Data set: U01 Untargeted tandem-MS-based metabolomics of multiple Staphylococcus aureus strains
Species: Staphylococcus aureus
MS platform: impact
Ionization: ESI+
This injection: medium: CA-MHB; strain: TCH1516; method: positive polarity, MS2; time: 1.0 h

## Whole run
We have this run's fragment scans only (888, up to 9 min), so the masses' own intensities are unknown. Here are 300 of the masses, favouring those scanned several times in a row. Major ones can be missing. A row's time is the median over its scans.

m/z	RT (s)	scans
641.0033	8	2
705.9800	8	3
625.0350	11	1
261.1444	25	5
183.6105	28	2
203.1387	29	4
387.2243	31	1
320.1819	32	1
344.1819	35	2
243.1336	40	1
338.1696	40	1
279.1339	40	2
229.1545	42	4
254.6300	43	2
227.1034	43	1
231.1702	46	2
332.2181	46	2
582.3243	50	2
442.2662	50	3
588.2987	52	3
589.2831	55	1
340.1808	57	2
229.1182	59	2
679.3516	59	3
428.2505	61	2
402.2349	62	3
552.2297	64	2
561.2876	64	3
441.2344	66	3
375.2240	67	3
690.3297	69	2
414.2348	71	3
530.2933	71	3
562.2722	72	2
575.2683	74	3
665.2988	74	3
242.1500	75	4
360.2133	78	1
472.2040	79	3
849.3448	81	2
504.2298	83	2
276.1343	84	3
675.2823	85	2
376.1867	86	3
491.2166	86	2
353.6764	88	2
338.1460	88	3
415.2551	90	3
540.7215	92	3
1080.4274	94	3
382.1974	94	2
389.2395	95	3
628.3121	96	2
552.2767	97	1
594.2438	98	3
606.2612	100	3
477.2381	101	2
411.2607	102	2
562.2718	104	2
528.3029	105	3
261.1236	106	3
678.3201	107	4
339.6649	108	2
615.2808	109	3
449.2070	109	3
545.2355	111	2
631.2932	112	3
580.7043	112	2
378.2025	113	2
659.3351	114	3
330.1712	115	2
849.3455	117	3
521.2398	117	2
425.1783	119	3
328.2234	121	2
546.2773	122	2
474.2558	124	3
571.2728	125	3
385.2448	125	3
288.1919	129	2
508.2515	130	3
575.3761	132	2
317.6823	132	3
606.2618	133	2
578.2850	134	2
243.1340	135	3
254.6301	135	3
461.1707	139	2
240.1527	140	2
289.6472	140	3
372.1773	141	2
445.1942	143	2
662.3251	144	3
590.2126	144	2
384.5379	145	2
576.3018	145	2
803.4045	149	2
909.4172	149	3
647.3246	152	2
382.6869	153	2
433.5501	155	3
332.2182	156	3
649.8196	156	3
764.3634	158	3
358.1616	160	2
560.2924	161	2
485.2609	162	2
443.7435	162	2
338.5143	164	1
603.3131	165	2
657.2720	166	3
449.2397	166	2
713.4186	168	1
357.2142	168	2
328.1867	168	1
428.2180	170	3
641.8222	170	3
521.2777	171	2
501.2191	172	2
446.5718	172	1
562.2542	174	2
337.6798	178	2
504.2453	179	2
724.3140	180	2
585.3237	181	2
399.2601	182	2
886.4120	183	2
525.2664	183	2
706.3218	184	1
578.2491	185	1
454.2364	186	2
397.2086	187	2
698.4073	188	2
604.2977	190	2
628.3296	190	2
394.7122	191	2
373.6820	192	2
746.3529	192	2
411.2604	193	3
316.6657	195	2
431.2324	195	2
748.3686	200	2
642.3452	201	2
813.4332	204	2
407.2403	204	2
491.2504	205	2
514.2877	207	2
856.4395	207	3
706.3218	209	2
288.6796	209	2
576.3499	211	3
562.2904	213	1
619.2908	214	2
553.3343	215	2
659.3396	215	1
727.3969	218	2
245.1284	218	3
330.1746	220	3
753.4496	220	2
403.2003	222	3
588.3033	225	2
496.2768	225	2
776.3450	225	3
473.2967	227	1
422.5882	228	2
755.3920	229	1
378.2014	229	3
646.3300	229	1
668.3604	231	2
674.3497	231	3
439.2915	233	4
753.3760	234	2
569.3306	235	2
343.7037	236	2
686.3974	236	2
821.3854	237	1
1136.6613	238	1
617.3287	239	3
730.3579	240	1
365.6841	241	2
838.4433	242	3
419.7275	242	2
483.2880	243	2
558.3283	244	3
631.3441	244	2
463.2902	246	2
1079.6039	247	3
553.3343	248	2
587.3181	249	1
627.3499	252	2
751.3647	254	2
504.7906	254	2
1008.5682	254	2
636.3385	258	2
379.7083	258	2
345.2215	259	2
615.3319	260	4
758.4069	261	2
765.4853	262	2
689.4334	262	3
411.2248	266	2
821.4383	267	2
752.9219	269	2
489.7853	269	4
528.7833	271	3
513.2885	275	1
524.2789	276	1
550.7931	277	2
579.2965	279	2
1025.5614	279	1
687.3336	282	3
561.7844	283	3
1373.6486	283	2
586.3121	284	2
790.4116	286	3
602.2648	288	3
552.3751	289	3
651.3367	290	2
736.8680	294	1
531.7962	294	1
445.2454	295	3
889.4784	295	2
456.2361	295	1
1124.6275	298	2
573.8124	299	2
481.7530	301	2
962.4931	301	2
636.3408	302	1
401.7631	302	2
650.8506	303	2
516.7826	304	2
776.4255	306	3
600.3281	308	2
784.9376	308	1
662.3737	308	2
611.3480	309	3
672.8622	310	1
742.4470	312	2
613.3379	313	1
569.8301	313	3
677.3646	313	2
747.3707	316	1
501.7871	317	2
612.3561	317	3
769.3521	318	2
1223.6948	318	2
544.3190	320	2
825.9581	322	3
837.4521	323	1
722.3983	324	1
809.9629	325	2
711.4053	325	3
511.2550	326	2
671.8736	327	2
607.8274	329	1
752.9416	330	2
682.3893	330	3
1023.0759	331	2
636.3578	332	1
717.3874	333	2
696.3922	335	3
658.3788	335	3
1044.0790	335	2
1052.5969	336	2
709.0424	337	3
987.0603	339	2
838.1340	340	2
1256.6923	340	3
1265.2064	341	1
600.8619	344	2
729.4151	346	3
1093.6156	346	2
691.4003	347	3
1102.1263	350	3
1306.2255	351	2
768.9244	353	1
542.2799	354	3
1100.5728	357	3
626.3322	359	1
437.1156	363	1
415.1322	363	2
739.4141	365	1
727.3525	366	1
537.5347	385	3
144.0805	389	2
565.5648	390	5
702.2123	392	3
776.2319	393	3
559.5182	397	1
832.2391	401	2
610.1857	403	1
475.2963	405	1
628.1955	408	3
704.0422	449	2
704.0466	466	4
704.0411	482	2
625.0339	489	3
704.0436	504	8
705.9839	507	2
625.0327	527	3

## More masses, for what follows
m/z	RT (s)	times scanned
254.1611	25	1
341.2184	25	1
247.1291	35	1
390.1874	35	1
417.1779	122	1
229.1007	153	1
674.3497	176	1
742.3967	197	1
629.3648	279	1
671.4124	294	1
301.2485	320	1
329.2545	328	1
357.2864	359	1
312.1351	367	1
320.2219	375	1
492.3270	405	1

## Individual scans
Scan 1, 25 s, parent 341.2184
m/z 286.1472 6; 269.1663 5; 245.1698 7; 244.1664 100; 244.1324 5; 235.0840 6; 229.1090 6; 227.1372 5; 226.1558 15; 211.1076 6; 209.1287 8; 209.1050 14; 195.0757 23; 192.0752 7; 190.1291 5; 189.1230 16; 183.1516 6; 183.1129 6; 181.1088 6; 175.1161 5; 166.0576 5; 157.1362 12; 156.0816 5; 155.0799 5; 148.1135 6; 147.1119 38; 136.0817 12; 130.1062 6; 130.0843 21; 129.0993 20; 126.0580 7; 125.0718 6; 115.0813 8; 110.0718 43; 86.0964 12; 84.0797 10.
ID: Assigned product ions: 147.1119 C6H15N2O2+, 110.0718 C5H8N3+. [M+H]+ of C16H28N4O4; probably prolylprolyllysine, NCCCCC(NC(=O)C1CCCN1C(=O)C1CCCN1)C(=O)O or a near isomer. Confidence 0.76. Class: Polypeptides.
Possible structures for C16H28N4O4 [M+H]+ (probability): prolylprolyllysine, NCCCCC(NC(=O)C1CCCN1C(=O)C1CCCN1)C(=O)O (0.25); none of these (0.75)

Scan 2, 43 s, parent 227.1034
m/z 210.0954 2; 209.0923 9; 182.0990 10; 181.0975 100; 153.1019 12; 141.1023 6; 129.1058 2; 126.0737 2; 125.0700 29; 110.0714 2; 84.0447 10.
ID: Fragments: 181.0975 C9H13N2O2+, 125.0700 C6H9N2O+. Tentatively Cyclo(Pro-Glu), O=C(O)CCC1NC(=O)C2CCCN2C1=O or a related isomer (C10H14N2O4, [M+H]+). Confidence 0.53. Class: Carboxylic acids and derivatives.

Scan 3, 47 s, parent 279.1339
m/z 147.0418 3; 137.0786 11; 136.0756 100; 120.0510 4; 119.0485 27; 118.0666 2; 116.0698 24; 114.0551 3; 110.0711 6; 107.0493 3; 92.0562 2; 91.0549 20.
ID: Level 3: C14H18N2O4 | [M+H]+ | tyrosyl-proline or isomer | NC(Cc1ccc(O)cc1)C(=O)N1CCCC1C(=O)O. Compound class: Organic acids and derivatives > Carboxylic acids and derivatives.

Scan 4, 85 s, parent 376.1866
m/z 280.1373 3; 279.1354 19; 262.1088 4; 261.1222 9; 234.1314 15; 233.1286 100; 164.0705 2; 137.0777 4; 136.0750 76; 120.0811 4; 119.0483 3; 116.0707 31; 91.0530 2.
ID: Fragments: 261.1222 C14H17N2O3+, 233.1286 C13H17N2O2+, 136.0750 C8H10NO+, 120.0811 C8H10N+, 116.0707 C5H10NO2+. Tentatively Pro-Tyr-Pro, O=C(NC(Cc1ccc(O)cc1)C(=O)N1CCCC1C(=O)O)C1CCCN1 or a related isomer (C19H25N3O5, [M+H]+). Confidence 0.64. Class: Polypeptides.

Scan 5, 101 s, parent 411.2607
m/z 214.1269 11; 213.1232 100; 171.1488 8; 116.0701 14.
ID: [M+H]+ of C20H34N4O5; probably CC(C)C(N)C(=O)NC(C(=O)N1CCCC1C(=O)N1CCCC1C(=O)O)C(C)C or a near isomer. Confidence 0.78. Class: Polypeptides.

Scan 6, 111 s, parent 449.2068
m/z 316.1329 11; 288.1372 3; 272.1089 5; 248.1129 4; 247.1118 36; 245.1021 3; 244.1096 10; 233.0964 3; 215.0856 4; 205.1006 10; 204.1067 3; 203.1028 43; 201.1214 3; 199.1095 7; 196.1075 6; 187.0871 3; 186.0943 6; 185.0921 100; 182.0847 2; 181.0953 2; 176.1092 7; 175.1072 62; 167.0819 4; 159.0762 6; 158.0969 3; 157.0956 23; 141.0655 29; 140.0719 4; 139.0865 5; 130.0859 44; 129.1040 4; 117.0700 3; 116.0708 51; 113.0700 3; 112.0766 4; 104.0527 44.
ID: Fragments: 185.0921 C8H13N2O3+, 175.1072 C7H15N2O3+, 130.0859 C6H12NO2+, 116.0708 C5H10NO2+. Tentatively CSCCC(NC(=O)C(NC(=O)C(N)C(C)O)C(C)O)C(=O)N1CCCC1C(=O)O or a related isomer (C18H32N4O7S, [M+H]+). Confidence 0.60. Class: Carboxylic acids and derivatives.

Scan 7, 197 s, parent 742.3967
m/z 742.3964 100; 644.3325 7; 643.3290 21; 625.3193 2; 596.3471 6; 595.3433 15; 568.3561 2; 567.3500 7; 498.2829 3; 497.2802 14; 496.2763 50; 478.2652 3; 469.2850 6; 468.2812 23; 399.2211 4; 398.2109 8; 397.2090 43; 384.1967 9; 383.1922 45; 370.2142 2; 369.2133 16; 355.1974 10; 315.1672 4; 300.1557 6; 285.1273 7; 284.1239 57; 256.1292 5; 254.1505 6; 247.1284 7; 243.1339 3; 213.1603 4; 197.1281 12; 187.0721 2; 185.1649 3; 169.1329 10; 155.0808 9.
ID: Assigned ions: 643.3290 C28H47N6O11+, 254.1505 C12H20N3O3+, 213.1603 C11H21N2O2+, 197.1281 C10H17N2O2+, 169.1329 C9H17N2O+, 155.0808 C7H11N2O2+. Tentatively CCC(C)C(NC(=O)C(CCC(=O)O)NC(=O)CNC(=O)C1CCCN1C(=O)C(N)C(C)C)C(=O)NC(C(=O)NC(CCC(=O)O)C(=O)O)C(C)C or a related isomer (C33H55N7O12, [M+H]+). Confidence 0.62.

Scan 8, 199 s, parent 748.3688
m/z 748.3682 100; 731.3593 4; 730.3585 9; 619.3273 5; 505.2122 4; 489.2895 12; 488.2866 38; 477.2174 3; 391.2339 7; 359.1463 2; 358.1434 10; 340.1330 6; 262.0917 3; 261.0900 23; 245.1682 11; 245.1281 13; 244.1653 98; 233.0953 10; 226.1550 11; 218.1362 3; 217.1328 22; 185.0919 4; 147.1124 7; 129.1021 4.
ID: [M+H]+ of C35H53N7O9S; probably CSCCC(NC(=O)C(N)CCC(=O)O)C(=O)N1CCCC1C(=O)NC(Cc1ccccc1)C(=O)N1CCCC1C(=O)NC(CCCCN)C(=O)O or a near isomer. Confidence 0.76. Class: Polypeptides.

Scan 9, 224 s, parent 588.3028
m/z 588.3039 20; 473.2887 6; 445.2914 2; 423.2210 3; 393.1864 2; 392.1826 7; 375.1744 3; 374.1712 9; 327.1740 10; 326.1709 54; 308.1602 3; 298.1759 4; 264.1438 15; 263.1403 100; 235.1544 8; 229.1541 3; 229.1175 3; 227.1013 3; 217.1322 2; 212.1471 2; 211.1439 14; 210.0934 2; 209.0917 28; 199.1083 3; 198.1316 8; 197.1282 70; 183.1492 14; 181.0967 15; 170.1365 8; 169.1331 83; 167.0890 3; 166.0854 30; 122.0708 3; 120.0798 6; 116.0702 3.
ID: [M+H]+ of C29H41N5O8; probably CC(C)C(NC(=O)C1CCCN1)C(=O)NC(CCC(=O)O)C(=O)N1CCCC1C(=O)NC(Cc1ccccc1)C(=O)O or a near isomer. Confidence 0.79.

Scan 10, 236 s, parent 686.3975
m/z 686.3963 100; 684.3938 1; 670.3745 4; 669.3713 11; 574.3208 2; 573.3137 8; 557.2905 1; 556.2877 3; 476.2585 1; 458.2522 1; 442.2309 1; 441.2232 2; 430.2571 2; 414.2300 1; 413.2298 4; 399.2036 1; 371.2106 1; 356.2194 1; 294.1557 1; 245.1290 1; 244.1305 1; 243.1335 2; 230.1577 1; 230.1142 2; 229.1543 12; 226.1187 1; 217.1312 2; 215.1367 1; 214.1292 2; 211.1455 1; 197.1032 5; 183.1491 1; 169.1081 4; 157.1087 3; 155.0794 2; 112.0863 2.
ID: Tentatively CCC(C)C(NC(=O)C1CCCN1C(=O)C(Cc1ccccc1)NC(=O)C1CCCN1C(=O)CNC(=O)C(N)CCCNC(=N)N)C(=O)O or a related isomer (C33H51N9O7, [M+H]+). Confidence 0.64.

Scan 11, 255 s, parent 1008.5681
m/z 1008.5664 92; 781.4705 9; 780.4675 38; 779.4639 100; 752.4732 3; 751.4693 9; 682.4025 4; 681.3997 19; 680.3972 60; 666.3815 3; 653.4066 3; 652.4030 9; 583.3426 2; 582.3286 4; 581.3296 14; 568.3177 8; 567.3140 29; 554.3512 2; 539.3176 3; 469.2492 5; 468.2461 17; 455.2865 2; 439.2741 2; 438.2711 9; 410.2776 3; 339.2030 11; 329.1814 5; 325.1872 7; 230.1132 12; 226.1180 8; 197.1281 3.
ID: Tentatively CCC(C)C(NC(=O)C(CCC(=O)O)NC(=O)C(CC(C)C)NC(=O)C(CCC(N)=O)NC(=O)C1CCCN1C(=O)C(N)C(C)C)C(=O)NC(C(=O)N1CCCC1C(=O)NC(CC(N)=O)C(=O)O)C(C)C or a related isomer (C46H77N11O14, [M+H]+). Confidence 0.64.

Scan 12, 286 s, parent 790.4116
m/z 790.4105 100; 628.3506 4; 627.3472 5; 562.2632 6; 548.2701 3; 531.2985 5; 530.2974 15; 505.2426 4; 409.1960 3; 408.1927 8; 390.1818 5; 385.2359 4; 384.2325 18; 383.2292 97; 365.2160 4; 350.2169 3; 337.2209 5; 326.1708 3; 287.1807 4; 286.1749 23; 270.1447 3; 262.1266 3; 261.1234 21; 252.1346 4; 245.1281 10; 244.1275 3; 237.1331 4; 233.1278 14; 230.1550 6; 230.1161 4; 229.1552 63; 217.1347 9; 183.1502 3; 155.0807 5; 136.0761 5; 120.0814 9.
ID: Assigned product ions: 261.1234 C14H17N2O3+, 229.1552 C11H21N2O3+. [M+H]+ of C41H55N7O9; probably CCC(C)C(NC(=O)C1CCCN1C(=O)CNC(=O)C1CCCN1C(=O)C(Cc1ccccc1)NC(=O)C1CCCN1C(=O)C(N)Cc1ccc(O)cc1)C(=O)O or a near isomer. Confidence 0.72.

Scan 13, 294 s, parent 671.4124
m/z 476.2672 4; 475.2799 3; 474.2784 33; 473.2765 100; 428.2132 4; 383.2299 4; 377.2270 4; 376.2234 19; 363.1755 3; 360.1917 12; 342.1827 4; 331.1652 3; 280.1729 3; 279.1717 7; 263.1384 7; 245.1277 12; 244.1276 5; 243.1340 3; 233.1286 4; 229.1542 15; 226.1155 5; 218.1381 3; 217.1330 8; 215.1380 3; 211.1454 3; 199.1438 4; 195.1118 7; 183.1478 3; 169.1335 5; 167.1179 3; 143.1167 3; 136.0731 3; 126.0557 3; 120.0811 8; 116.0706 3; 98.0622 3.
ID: Tentatively CC(C)CC(NC(=O)C(Cc1ccccc1)NC(=O)C1CCCN1C(=O)C1CCCN1C(=O)C(NC(=O)C(N)C(C)C)C(C)C)C(=O)O or a related isomer (C35H54N6O7, [M+H]+). Confidence 0.55. Class: Polypeptides.

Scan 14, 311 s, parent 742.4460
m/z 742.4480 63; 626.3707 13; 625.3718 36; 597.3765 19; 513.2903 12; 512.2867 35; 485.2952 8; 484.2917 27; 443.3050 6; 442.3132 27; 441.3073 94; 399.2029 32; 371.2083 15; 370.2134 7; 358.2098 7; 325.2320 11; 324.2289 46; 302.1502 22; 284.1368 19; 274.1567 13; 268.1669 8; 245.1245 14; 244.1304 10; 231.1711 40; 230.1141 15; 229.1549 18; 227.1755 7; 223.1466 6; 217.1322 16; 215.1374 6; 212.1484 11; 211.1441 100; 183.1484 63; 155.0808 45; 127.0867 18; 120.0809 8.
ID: Tentatively CCC(C)C(NC(=O)C(NC(=O)C1CCCN1C(=O)C(Cc1ccccc1)NC(=O)C1CCCN1C(=O)CN)C(C)CC)C(=O)NC(C(=O)O)C(C)C or a related isomer (C38H59N7O8, [M+H]+). Confidence 0.52. Class: Polypeptides.
Possible structures for C38H59N7O8 [M+H]+ (probability): CCC(C)C(NC(=O)C(NC(=O)C1CCCN1C(=O)C(Cc1ccccc1)NC(=O)C1CCCN1C(=O)CN)C(C)CC)C(=O)NC(C(=O)O)C(C)C (0.42); CCC(C)C(NC(=O)C1CCCN1C(=O)C(Cc1ccccc1)NC(=O)C1CCCN1C(=O)CN)C(=O)NC(CC(C)C)C(=O)NC(C(=O)O)C(C)C (0.12); none of these (0.46)

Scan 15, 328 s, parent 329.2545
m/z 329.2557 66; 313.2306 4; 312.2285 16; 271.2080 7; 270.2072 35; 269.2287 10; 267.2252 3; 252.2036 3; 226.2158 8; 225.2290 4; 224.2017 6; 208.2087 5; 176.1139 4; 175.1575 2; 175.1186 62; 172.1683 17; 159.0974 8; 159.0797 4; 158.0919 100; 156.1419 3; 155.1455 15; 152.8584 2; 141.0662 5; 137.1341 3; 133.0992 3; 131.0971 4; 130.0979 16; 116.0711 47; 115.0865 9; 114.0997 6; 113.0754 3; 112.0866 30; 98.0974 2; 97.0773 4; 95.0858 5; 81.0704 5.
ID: Putatively C10:0 N-Acyl Arginine (C16H32N4O3, [M+H]+): N(CCCC(NC(=O)CCCCCCCCC)C(=O)O)=C(N)N

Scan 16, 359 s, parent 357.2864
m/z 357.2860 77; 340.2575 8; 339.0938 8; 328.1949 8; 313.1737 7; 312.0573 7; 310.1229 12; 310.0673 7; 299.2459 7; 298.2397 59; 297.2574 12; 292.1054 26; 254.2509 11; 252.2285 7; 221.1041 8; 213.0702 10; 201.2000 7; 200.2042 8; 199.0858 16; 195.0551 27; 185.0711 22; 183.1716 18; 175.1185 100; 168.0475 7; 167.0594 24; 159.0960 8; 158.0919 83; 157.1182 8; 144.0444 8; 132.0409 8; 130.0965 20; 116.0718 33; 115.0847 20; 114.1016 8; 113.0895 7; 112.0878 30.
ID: Tentatively Arg-C12:0, CCCCCCCCCCCC(=O)NC(CCCNC(=N)N)C(=O)O or a related isomer (C18H36N4O3, [M+H]+).

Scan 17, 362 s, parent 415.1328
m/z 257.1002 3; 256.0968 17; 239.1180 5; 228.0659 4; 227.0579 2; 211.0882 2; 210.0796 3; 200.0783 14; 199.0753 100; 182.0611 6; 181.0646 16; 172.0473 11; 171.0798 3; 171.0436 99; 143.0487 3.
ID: Peaks explained: 256.0968 C15H14NO3+, 239.1180 C15H15N2O+, 211.0882 C10H15N2OS+, 210.0796 C7H16NO4S+, 182.0611 C12H8NO+, 143.0487 C10H7O+. [M+H]+ of nafcillin (C21H22N2O5S); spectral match. CCOc1ccc2ccccc2c1C(=O)NC1C(=O)N2C1SC(C)(C)C2C(=O)O

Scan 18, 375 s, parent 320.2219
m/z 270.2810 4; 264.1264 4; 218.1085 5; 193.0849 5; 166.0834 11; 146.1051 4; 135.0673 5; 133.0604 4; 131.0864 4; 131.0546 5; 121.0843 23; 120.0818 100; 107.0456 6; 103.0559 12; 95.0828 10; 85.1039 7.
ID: [M+H]+ of C19H29NO3; best candidate, uncertain: Phe-C10:0, CCCCCCCCCC(=O)NC(Cc1ccccc1)C(=O)O. Confidence 0.54. Class: Carboxylic acids and derivatives. This scan alone may not settle the call.
Possible structures for C19H29NO3 [M+H]+ (probability): Phe-C10:0, CCCCCCCCCC(=O)NC(Cc1ccccc1)C(=O)O (0.54); none of these (0.46)

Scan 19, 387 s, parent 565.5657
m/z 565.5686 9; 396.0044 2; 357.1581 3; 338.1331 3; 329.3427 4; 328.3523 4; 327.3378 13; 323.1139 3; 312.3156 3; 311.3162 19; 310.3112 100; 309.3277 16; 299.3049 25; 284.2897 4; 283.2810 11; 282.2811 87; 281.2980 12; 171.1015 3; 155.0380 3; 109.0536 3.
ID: [M+H]+ of C36H72N2O2; probably N-[2-(hexadecanoylamino)ethyl]octadecanamide, CCCCCCCCCCCCCCCCCC(=O)NCCNC(=O)CCCCCCCCCCCCCCC or a near isomer. Confidence 0.74. Class: Fatty Acyls. This scan alone may not settle the call.

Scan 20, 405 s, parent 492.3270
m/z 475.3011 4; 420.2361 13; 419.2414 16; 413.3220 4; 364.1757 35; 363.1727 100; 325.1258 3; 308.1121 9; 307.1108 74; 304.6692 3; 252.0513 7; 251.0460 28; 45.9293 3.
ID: [M+NH4]+ of C28H43O4P; best candidate, uncertain: bis(2,4-ditert-butylphenyl) hydrogen phosphate, CC(C)(C)c1ccc(OP(=O)(O)Oc2ccc(C(C)(C)C)cc2C(C)(C)C)c(C(C)(C)C)c1. Confidence 0.63.
Possible structures for C28H43O4P [M+NH4]+ (probability): bis(2,4-ditert-butylphenyl) hydrogen phosphate, CC(C)(C)c1ccc(OP(=O)(O)Oc2ccc(C(C)(C)C)cc2C(C)(C)C)c(C(C)(C)C)c1 (0.63); bis(2,6-ditert-butylphenyl) hydrogen phosphate, CC(C)(C)c1cccc(C(C)(C)C)c1OP(=O)(O)Oc1c(C(C)(C)C)cccc1C(C)(C)C (0.04); bis(3,5-ditert-butylphenyl) hydrogen phosphate, CC(C)(C)c1cc(OP(=O)(O)Oc2cc(C(C)(C)C)cc(C(C)(C)C)c2)cc(C(C)(C)C)c1 (0.03); none of these (0.30)

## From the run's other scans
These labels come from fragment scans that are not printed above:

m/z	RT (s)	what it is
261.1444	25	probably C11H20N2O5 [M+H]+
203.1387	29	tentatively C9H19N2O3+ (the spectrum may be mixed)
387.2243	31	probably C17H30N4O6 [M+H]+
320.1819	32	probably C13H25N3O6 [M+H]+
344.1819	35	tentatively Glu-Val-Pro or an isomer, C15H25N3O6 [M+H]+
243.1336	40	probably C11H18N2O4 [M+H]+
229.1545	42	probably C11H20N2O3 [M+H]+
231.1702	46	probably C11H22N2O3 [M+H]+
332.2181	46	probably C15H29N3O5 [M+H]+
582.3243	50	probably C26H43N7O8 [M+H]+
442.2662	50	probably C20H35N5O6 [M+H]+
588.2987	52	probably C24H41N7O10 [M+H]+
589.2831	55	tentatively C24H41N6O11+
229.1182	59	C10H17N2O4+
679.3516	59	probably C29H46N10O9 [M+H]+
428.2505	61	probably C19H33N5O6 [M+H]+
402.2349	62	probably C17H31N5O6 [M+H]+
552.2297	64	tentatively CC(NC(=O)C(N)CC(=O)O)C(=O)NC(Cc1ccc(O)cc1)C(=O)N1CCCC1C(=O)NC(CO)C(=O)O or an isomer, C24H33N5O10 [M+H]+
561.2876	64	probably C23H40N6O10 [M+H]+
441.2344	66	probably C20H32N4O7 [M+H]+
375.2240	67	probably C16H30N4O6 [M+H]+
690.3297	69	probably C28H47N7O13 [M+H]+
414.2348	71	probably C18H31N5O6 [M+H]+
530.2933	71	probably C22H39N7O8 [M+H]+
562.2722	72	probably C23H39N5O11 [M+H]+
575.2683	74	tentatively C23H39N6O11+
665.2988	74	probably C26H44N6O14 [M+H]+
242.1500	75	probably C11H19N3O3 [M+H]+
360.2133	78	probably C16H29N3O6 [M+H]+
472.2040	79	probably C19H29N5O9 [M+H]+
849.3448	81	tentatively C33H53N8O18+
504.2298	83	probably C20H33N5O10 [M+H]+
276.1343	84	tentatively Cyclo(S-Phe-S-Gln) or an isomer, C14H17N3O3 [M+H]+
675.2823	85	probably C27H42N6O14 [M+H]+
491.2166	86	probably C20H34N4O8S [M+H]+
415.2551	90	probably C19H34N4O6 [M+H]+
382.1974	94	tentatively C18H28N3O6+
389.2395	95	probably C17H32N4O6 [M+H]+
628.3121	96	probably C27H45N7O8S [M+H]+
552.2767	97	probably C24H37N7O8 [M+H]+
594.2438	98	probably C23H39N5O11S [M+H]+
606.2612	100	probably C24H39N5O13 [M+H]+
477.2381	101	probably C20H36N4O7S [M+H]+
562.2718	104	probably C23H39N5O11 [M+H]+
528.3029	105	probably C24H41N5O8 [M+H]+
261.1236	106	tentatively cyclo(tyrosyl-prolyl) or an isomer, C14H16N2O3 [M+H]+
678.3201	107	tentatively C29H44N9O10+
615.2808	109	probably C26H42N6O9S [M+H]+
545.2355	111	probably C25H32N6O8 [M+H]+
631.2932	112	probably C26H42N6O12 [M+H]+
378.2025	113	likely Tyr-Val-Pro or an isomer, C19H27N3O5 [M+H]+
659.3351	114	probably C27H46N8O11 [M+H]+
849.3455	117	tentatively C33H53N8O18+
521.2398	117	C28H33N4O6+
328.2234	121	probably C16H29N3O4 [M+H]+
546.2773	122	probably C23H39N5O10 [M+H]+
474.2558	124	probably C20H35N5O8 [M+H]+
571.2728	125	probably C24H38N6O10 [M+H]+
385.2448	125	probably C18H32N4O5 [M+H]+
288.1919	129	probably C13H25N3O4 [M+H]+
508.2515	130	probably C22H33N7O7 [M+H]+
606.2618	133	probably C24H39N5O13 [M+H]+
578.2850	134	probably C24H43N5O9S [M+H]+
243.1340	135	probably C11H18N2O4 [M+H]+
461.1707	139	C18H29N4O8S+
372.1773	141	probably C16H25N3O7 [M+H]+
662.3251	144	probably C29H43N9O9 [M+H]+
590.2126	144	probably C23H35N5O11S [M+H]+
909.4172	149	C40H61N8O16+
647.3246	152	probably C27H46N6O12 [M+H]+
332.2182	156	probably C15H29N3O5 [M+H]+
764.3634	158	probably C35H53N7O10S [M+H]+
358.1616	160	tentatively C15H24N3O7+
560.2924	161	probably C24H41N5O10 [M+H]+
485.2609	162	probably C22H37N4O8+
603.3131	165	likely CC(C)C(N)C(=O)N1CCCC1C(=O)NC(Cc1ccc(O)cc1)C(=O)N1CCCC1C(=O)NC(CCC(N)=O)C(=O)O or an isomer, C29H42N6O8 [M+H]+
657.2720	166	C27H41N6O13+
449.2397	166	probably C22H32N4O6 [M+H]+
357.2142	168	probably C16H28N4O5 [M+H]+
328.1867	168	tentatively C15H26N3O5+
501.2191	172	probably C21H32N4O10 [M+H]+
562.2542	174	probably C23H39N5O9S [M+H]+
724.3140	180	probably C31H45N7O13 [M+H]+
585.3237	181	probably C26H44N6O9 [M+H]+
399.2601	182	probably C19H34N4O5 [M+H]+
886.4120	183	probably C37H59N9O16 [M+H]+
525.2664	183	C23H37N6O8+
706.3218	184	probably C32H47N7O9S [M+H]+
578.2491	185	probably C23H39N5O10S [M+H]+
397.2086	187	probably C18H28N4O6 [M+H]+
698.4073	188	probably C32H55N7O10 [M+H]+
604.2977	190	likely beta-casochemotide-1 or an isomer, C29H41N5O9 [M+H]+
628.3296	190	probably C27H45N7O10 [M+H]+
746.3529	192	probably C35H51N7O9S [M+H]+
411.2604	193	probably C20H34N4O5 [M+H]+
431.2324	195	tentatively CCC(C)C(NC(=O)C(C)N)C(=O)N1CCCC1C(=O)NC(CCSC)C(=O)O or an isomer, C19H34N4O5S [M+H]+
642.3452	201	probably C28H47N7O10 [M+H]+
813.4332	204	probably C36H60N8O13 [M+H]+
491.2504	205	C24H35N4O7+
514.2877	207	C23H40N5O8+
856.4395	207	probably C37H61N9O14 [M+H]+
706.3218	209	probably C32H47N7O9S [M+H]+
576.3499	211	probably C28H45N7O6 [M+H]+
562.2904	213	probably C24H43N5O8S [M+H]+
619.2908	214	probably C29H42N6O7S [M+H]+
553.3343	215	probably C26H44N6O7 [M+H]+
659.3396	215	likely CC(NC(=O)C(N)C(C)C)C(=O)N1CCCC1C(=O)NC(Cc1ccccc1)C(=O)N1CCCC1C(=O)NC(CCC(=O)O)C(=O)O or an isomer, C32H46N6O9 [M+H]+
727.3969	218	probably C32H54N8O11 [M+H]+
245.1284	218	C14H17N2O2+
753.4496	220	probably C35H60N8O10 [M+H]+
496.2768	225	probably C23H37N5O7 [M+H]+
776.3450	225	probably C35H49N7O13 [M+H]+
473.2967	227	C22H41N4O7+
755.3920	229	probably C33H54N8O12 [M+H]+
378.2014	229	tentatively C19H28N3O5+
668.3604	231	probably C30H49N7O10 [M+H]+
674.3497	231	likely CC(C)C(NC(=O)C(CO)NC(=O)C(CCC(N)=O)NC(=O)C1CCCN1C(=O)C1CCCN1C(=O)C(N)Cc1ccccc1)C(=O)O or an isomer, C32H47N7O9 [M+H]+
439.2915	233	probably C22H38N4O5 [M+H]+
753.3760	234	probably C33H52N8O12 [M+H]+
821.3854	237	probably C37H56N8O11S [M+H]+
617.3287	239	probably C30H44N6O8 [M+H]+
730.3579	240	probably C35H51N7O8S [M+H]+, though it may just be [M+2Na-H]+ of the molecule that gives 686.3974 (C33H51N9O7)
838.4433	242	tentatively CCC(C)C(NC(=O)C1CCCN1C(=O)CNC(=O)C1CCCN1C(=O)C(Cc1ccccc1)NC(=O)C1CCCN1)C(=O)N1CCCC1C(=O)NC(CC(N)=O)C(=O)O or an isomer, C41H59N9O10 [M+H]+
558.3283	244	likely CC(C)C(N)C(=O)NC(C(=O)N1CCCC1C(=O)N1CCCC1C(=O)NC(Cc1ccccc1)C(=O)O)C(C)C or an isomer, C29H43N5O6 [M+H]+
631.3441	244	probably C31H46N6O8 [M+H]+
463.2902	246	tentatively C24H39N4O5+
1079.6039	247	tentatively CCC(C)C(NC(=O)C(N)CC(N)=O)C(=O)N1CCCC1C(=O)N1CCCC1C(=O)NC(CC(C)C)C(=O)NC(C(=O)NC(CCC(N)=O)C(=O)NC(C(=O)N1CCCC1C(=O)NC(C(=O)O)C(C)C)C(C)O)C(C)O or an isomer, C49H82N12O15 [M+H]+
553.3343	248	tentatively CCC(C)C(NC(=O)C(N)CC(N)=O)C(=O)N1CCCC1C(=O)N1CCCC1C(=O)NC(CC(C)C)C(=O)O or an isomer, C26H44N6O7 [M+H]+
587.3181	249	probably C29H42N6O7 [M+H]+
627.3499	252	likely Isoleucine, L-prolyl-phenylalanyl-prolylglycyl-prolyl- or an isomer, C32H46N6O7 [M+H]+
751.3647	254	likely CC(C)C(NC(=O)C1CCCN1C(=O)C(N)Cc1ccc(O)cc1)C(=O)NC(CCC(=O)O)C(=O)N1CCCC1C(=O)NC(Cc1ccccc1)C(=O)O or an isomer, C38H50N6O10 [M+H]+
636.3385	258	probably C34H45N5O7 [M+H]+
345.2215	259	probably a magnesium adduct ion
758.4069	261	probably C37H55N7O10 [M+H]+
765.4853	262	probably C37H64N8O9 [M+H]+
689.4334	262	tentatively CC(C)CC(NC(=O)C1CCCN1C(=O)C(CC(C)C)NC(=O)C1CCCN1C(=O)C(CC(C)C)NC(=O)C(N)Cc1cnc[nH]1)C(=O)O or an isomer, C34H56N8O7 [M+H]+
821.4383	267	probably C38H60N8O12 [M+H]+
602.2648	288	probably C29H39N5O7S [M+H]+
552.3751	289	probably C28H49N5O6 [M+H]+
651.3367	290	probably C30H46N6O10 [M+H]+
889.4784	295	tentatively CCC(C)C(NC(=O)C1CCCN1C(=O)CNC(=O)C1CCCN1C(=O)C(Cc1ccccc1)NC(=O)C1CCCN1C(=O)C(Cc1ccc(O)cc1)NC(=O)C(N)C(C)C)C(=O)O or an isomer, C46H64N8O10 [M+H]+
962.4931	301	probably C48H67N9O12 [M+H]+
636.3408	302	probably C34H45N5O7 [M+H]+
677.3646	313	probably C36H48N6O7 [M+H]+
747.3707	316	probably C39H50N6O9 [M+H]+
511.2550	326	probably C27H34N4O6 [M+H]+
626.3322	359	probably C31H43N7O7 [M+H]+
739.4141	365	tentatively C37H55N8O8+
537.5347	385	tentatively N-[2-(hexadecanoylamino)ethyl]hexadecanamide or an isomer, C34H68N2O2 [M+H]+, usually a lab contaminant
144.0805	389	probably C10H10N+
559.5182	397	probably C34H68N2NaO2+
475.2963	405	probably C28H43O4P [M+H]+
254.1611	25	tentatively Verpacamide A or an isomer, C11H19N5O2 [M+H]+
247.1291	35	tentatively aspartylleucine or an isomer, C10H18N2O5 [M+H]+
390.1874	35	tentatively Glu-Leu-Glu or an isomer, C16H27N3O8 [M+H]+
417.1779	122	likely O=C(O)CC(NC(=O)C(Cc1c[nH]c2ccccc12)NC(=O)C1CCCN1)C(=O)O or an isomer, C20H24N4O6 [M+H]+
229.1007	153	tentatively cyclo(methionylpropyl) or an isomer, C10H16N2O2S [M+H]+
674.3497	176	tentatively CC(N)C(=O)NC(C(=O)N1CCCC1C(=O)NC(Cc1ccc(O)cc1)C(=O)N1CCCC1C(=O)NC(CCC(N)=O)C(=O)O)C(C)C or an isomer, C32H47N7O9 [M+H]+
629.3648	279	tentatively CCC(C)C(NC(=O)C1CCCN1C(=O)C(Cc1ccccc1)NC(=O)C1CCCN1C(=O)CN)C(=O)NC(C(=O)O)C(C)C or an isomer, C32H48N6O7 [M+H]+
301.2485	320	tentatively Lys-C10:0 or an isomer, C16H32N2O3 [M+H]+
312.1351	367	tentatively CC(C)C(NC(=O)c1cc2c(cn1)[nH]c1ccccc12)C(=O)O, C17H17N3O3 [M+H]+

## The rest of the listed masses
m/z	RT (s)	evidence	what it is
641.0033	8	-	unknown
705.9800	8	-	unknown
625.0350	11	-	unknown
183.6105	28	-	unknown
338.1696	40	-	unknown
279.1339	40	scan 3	tentatively tyrosyl-proline or an isomer, C14H18N2O4 [M+H]+
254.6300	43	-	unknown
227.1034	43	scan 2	tentatively Cyclo(Pro-Glu) or an isomer, C10H14N2O4 [M+H]+
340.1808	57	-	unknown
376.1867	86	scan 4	tentatively Pro-Tyr-Pro or an isomer, C19H25N3O5 [M+H]+
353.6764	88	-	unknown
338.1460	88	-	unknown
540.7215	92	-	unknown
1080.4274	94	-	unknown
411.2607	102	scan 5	likely CC(C)C(N)C(=O)NC(C(=O)N1CCCC1C(=O)N1CCCC1C(=O)O)C(C)C or an isomer, C20H34N4O5 [M+H]+
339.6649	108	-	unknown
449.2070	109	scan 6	tentatively CSCCC(NC(=O)C(NC(=O)C(N)C(C)O)C(C)O)C(=O)N1CCCC1C(=O)O or an isomer, C18H32N4O7S [M+H]+
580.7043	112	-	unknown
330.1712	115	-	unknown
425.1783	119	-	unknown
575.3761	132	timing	probably [2M+H]+ of the molecule that gives 288.1919 (C13H25N3O4)
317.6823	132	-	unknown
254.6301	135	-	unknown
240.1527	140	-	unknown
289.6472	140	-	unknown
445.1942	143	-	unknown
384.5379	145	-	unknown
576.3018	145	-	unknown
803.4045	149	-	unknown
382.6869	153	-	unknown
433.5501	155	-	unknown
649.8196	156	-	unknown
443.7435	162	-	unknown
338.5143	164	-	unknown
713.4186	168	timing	probably [2M+H]+ of the molecule that gives 357.2142 (C16H28N4O5)
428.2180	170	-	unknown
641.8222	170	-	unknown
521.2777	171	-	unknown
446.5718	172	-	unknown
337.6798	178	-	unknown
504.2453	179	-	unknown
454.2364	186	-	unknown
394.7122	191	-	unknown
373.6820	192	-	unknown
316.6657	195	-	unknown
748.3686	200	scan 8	likely CSCCC(NC(=O)C(N)CCC(=O)O)C(=O)N1CCCC1C(=O)NC(Cc1ccccc1)C(=O)N1CCCC1C(=O)NC(CCCCN)C(=O)O or an isomer, C35H53N7O9S [M+H]+
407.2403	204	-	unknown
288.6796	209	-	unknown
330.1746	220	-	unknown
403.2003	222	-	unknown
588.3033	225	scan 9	likely CC(C)C(NC(=O)C1CCCN1)C(=O)NC(CCC(=O)O)C(=O)N1CCCC1C(=O)NC(Cc1ccccc1)C(=O)O or an isomer, C29H41N5O8 [M+H]+
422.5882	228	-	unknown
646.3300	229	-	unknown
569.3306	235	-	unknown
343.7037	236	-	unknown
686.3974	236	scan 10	tentatively CCC(C)C(NC(=O)C1CCCN1C(=O)C(Cc1ccccc1)NC(=O)C1CCCN1C(=O)CNC(=O)C(N)CCCNC(=N)N)C(=O)O or an isomer, C33H51N9O7 [M+H]+
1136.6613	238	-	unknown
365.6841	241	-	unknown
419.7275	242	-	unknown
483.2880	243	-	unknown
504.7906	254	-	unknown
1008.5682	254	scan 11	tentatively CCC(C)C(NC(=O)C(CCC(=O)O)NC(=O)C(CC(C)C)NC(=O)C(CCC(N)=O)NC(=O)C1CCCN1C(=O)C(N)C(C)C)C(=O)NC(C(=O)N1CCCC1C(=O)NC(CC(N)=O)C(=O)O)C(C)C or an isomer, C46H77N11O14 [M+H]+
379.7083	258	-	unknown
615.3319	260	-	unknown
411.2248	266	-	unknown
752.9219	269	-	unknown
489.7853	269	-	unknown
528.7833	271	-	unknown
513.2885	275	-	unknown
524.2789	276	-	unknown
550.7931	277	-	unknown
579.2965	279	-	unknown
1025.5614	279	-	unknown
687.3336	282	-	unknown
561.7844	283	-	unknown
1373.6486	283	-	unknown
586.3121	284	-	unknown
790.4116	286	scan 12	likely CCC(C)C(NC(=O)C1CCCN1C(=O)CNC(=O)C1CCCN1C(=O)C(Cc1ccccc1)NC(=O)C1CCCN1C(=O)C(N)Cc1ccc(O)cc1)C(=O)O or an isomer, C41H55N7O9 [M+H]+
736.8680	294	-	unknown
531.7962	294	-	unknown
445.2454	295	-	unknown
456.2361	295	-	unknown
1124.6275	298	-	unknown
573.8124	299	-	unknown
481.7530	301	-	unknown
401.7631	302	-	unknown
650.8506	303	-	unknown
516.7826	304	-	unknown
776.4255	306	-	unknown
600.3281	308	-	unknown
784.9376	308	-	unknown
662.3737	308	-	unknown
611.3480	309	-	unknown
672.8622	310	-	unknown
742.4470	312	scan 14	tentatively CCC(C)C(NC(=O)C(NC(=O)C1CCCN1C(=O)C(Cc1ccccc1)NC(=O)C1CCCN1C(=O)CN)C(C)CC)C(=O)NC(C(=O)O)C(C)C or an isomer, C38H59N7O8 [M+H]+
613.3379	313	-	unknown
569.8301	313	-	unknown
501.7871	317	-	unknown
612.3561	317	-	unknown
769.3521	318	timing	probably [M+Na]+ of the molecule that gives 747.3707 (C39H50N6O9)
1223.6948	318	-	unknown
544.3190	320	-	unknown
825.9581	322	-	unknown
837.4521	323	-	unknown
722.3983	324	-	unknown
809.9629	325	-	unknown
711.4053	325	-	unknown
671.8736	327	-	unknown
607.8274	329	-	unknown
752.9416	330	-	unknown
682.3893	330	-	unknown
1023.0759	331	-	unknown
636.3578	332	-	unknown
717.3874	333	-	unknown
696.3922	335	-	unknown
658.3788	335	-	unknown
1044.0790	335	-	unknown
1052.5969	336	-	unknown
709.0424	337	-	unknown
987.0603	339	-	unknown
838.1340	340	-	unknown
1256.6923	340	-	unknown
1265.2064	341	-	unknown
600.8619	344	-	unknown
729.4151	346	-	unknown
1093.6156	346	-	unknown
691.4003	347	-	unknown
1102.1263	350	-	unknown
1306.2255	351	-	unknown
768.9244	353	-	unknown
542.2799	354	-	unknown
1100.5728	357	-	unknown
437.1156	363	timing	probably [M+Na]+ of the molecule that gives 415.1322 (putatively nafcillin)
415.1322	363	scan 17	putatively nafcillin, C21H22N2O5S [M+H]+
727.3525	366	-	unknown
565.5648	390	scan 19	likely N-[2-(hexadecanoylamino)ethyl]octadecanamide or an isomer, C36H72N2O2 [M+H]+, usually a lab contaminant
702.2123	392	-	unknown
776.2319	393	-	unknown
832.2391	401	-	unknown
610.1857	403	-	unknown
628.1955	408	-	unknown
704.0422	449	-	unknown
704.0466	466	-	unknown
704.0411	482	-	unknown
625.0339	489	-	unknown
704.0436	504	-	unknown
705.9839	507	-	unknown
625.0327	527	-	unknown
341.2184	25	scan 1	likely prolylprolyllysine or an isomer, C16H28N4O4 [M+H]+
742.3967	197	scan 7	tentatively CCC(C)C(NC(=O)C(CCC(=O)O)NC(=O)CNC(=O)C1CCCN1C(=O)C(N)C(C)C)C(=O)NC(C(=O)NC(CCC(=O)O)C(=O)O)C(C)C or an isomer, C33H55N7O12 [M+H]+
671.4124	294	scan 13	tentatively CC(C)CC(NC(=O)C(Cc1ccccc1)NC(=O)C1CCCN1C(=O)C1CCCN1C(=O)C(NC(=O)C(N)C(C)C)C(C)C)C(=O)O or an isomer, C35H54N6O7 [M+H]+
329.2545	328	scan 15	putatively C10:0 N-Acyl Arginine, C16H32N4O3 [M+H]+
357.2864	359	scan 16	tentatively Arg-C12:0 or an isomer, C18H36N4O3 [M+H]+
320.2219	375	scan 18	tentatively Phe-C10:0, C19H29NO3 [M+H]+
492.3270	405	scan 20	tentatively bis(2,4-ditert-butylphenyl) hydrogen phosphate, C28H43O4P [M+NH4]+, usually a lab contaminant

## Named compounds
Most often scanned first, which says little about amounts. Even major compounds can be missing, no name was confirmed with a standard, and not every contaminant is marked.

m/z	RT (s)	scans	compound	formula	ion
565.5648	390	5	likely N-[2-(hexadecanoylamino)ethyl]octadecanamide or an isomer, usually a lab contaminant	C36H72N2O2	[M+H]+
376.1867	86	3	tentatively Pro-Tyr-Pro or an isomer	C19H25N3O5	[M+H]+
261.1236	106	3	tentatively cyclo(tyrosyl-prolyl) or an isomer	C14H16N2O3	[M+H]+
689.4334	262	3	tentatively CC(C)CC(NC(=O)C1CCCN1C(=O)C(CC(C)C)NC(=O)C1CCCN1C(=O)C(CC(C)C)NC(=O)C(N)Cc1cnc[nH]1)C(=O)O or an isomer	C34H56N8O7	[M+H]+
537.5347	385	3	tentatively N-[2-(hexadecanoylamino)ethyl]hexadecanamide or an isomer, usually a lab contaminant	C34H68N2O2	[M+H]+
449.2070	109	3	tentatively CSCCC(NC(=O)C(NC(=O)C(N)C(C)O)C(C)O)C(=O)N1CCCC1C(=O)O or an isomer	C18H32N4O7S	[M+H]+
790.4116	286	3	likely CCC(C)C(NC(=O)C1CCCN1C(=O)CNC(=O)C1CCCN1C(=O)C(Cc1ccccc1)NC(=O)C1CCCN1C(=O)C(N)Cc1ccc(O)cc1)C(=O)O or an isomer	C41H55N7O9	[M+H]+
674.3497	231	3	likely CC(C)C(NC(=O)C(CO)NC(=O)C(CCC(N)=O)NC(=O)C1CCCN1C(=O)C1CCCN1C(=O)C(N)Cc1ccccc1)C(=O)O or an isomer	C32H47N7O9	[M+H]+
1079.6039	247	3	tentatively CCC(C)C(NC(=O)C(N)CC(N)=O)C(=O)N1CCCC1C(=O)N1CCCC1C(=O)NC(CC(C)C)C(=O)NC(C(=O)NC(CCC(N)=O)C(=O)NC(C(=O)N1CCCC1C(=O)NC(C(=O)O)C(C)C)C(C)O)C(C)O or an isomer	C49H82N12O15	[M+H]+
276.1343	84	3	tentatively Cyclo(S-Phe-S-Gln) or an isomer	C14H17N3O3	[M+H]+
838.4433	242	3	tentatively CCC(C)C(NC(=O)C1CCCN1C(=O)CNC(=O)C1CCCN1C(=O)C(Cc1ccccc1)NC(=O)C1CCCN1)C(=O)N1CCCC1C(=O)NC(CC(N)=O)C(=O)O or an isomer	C41H59N9O10	[M+H]+
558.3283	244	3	likely CC(C)C(N)C(=O)NC(C(=O)N1CCCC1C(=O)N1CCCC1C(=O)NC(Cc1ccccc1)C(=O)O)C(C)C or an isomer	C29H43N5O6	[M+H]+
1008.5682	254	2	tentatively CCC(C)C(NC(=O)C(CCC(=O)O)NC(=O)C(CC(C)C)NC(=O)C(CCC(N)=O)NC(=O)C1CCCN1C(=O)C(N)C(C)C)C(=O)NC(C(=O)N1CCCC1C(=O)NC(CC(N)=O)C(=O)O)C(C)C or an isomer	C46H77N11O14	[M+H]+
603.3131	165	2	likely CC(C)C(N)C(=O)N1CCCC1C(=O)NC(Cc1ccc(O)cc1)C(=O)N1CCCC1C(=O)NC(CCC(N)=O)C(=O)O or an isomer	C29H42N6O8	[M+H]+
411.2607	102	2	likely CC(C)C(N)C(=O)NC(C(=O)N1CCCC1C(=O)N1CCCC1C(=O)O)C(C)C or an isomer	C20H34N4O5	[M+H]+
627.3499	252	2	likely Isoleucine, L-prolyl-phenylalanyl-prolylglycyl-prolyl- or an isomer	C32H46N6O7	[M+H]+
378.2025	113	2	likely Tyr-Val-Pro or an isomer	C19H27N3O5	[M+H]+
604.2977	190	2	likely beta-casochemotide-1 or an isomer	C29H41N5O9	[M+H]+
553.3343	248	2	tentatively CCC(C)C(NC(=O)C(N)CC(N)=O)C(=O)N1CCCC1C(=O)N1CCCC1C(=O)NC(CC(C)C)C(=O)O or an isomer	C26H44N6O7	[M+H]+
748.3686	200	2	likely CSCCC(NC(=O)C(N)CCC(=O)O)C(=O)N1CCCC1C(=O)NC(Cc1ccccc1)C(=O)N1CCCC1C(=O)NC(CCCCN)C(=O)O or an isomer	C35H53N7O9S	[M+H]+
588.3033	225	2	likely CC(C)C(NC(=O)C1CCCN1)C(=O)NC(CCC(=O)O)C(=O)N1CCCC1C(=O)NC(Cc1ccccc1)C(=O)O or an isomer	C29H41N5O8	[M+H]+
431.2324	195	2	tentatively CCC(C)C(NC(=O)C(C)N)C(=O)N1CCCC1C(=O)NC(CCSC)C(=O)O or an isomer	C19H34N4O5S	[M+H]+
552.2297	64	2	tentatively CC(NC(=O)C(N)CC(=O)O)C(=O)NC(Cc1ccc(O)cc1)C(=O)N1CCCC1C(=O)NC(CO)C(=O)O or an isomer	C24H33N5O10	[M+H]+
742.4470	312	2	tentatively CCC(C)C(NC(=O)C(NC(=O)C1CCCN1C(=O)C(Cc1ccccc1)NC(=O)C1CCCN1C(=O)CN)C(C)CC)C(=O)NC(C(=O)O)C(C)C or an isomer	C38H59N7O8	[M+H]+
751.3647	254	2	likely CC(C)C(NC(=O)C1CCCN1C(=O)C(N)Cc1ccc(O)cc1)C(=O)NC(CCC(=O)O)C(=O)N1CCCC1C(=O)NC(Cc1ccccc1)C(=O)O or an isomer	C38H50N6O10	[M+H]+
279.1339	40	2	tentatively tyrosyl-proline or an isomer	C14H18N2O4	[M+H]+
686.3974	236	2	tentatively CCC(C)C(NC(=O)C1CCCN1C(=O)C(Cc1ccccc1)NC(=O)C1CCCN1C(=O)CNC(=O)C(N)CCCNC(=N)N)C(=O)O or an isomer	C33H51N9O7	[M+H]+
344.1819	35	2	tentatively Glu-Val-Pro or an isomer	C15H25N3O6	[M+H]+
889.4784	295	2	tentatively CCC(C)C(NC(=O)C1CCCN1C(=O)CNC(=O)C1CCCN1C(=O)C(Cc1ccccc1)NC(=O)C1CCCN1C(=O)C(Cc1ccc(O)cc1)NC(=O)C(N)C(C)C)C(=O)O or an isomer	C46H64N8O10	[M+H]+
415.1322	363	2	putatively nafcillin	C21H22N2O5S	[M+H]+
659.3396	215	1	likely CC(NC(=O)C(N)C(C)C)C(=O)N1CCCC1C(=O)NC(Cc1ccccc1)C(=O)N1CCCC1C(=O)NC(CCC(=O)O)C(=O)O or an isomer	C32H46N6O9	[M+H]+
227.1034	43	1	tentatively Cyclo(Pro-Glu) or an isomer	C10H14N2O4	[M+H]+
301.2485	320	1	tentatively Lys-C10:0 or an isomer	C16H32N2O3	[M+H]+
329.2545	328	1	putatively C10:0 N-Acyl Arginine	C16H32N4O3	[M+H]+
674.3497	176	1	tentatively CC(N)C(=O)NC(C(=O)N1CCCC1C(=O)NC(Cc1ccc(O)cc1)C(=O)N1CCCC1C(=O)NC(CCC(N)=O)C(=O)O)C(C)C or an isomer	C32H47N7O9	[M+H]+
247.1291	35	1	tentatively aspartylleucine or an isomer	C10H18N2O5	[M+H]+
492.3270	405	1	tentatively bis(2,4-ditert-butylphenyl) hydrogen phosphate, usually a lab contaminant	C28H43O4P	[M+NH4]+
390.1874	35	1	tentatively Glu-Leu-Glu or an isomer	C16H27N3O8	[M+H]+
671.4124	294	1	tentatively CC(C)CC(NC(=O)C(Cc1ccccc1)NC(=O)C1CCCN1C(=O)C1CCCN1C(=O)C(NC(=O)C(N)C(C)C)C(C)C)C(=O)O or an isomer	C35H54N6O7	[M+H]+
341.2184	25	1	likely prolylprolyllysine or an isomer	C16H28N4O4	[M+H]+
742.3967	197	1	tentatively CCC(C)C(NC(=O)C(CCC(=O)O)NC(=O)CNC(=O)C1CCCN1C(=O)C(N)C(C)C)C(=O)NC(C(=O)NC(CCC(=O)O)C(=O)O)C(C)C or an isomer	C33H55N7O12	[M+H]+
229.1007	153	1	tentatively cyclo(methionylpropyl) or an isomer	C10H16N2O2S	[M+H]+
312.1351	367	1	tentatively CC(C)C(NC(=O)c1cc2c(cn1)[nH]c1ccccc12)C(=O)O	C17H17N3O3	[M+H]+
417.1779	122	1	likely O=C(O)CC(NC(=O)C(Cc1c[nH]c2ccccc12)NC(=O)C1CCCN1)C(=O)O or an isomer	C20H24N4O6	[M+H]+
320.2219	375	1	tentatively Phe-C10:0	C19H29NO3	[M+H]+
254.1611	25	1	tentatively Verpacamide A or an isomer	C11H19N5O2	[M+H]+
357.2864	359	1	tentatively Arg-C12:0 or an isomer	C18H36N4O3	[M+H]+
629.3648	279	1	tentatively CCC(C)C(NC(=O)C1CCCN1C(=O)C(Cc1ccccc1)NC(=O)C1CCCN1C(=O)CN)C(=O)NC(C(=O)O)C(C)C or an isomer	C32H48N6O7	[M+H]+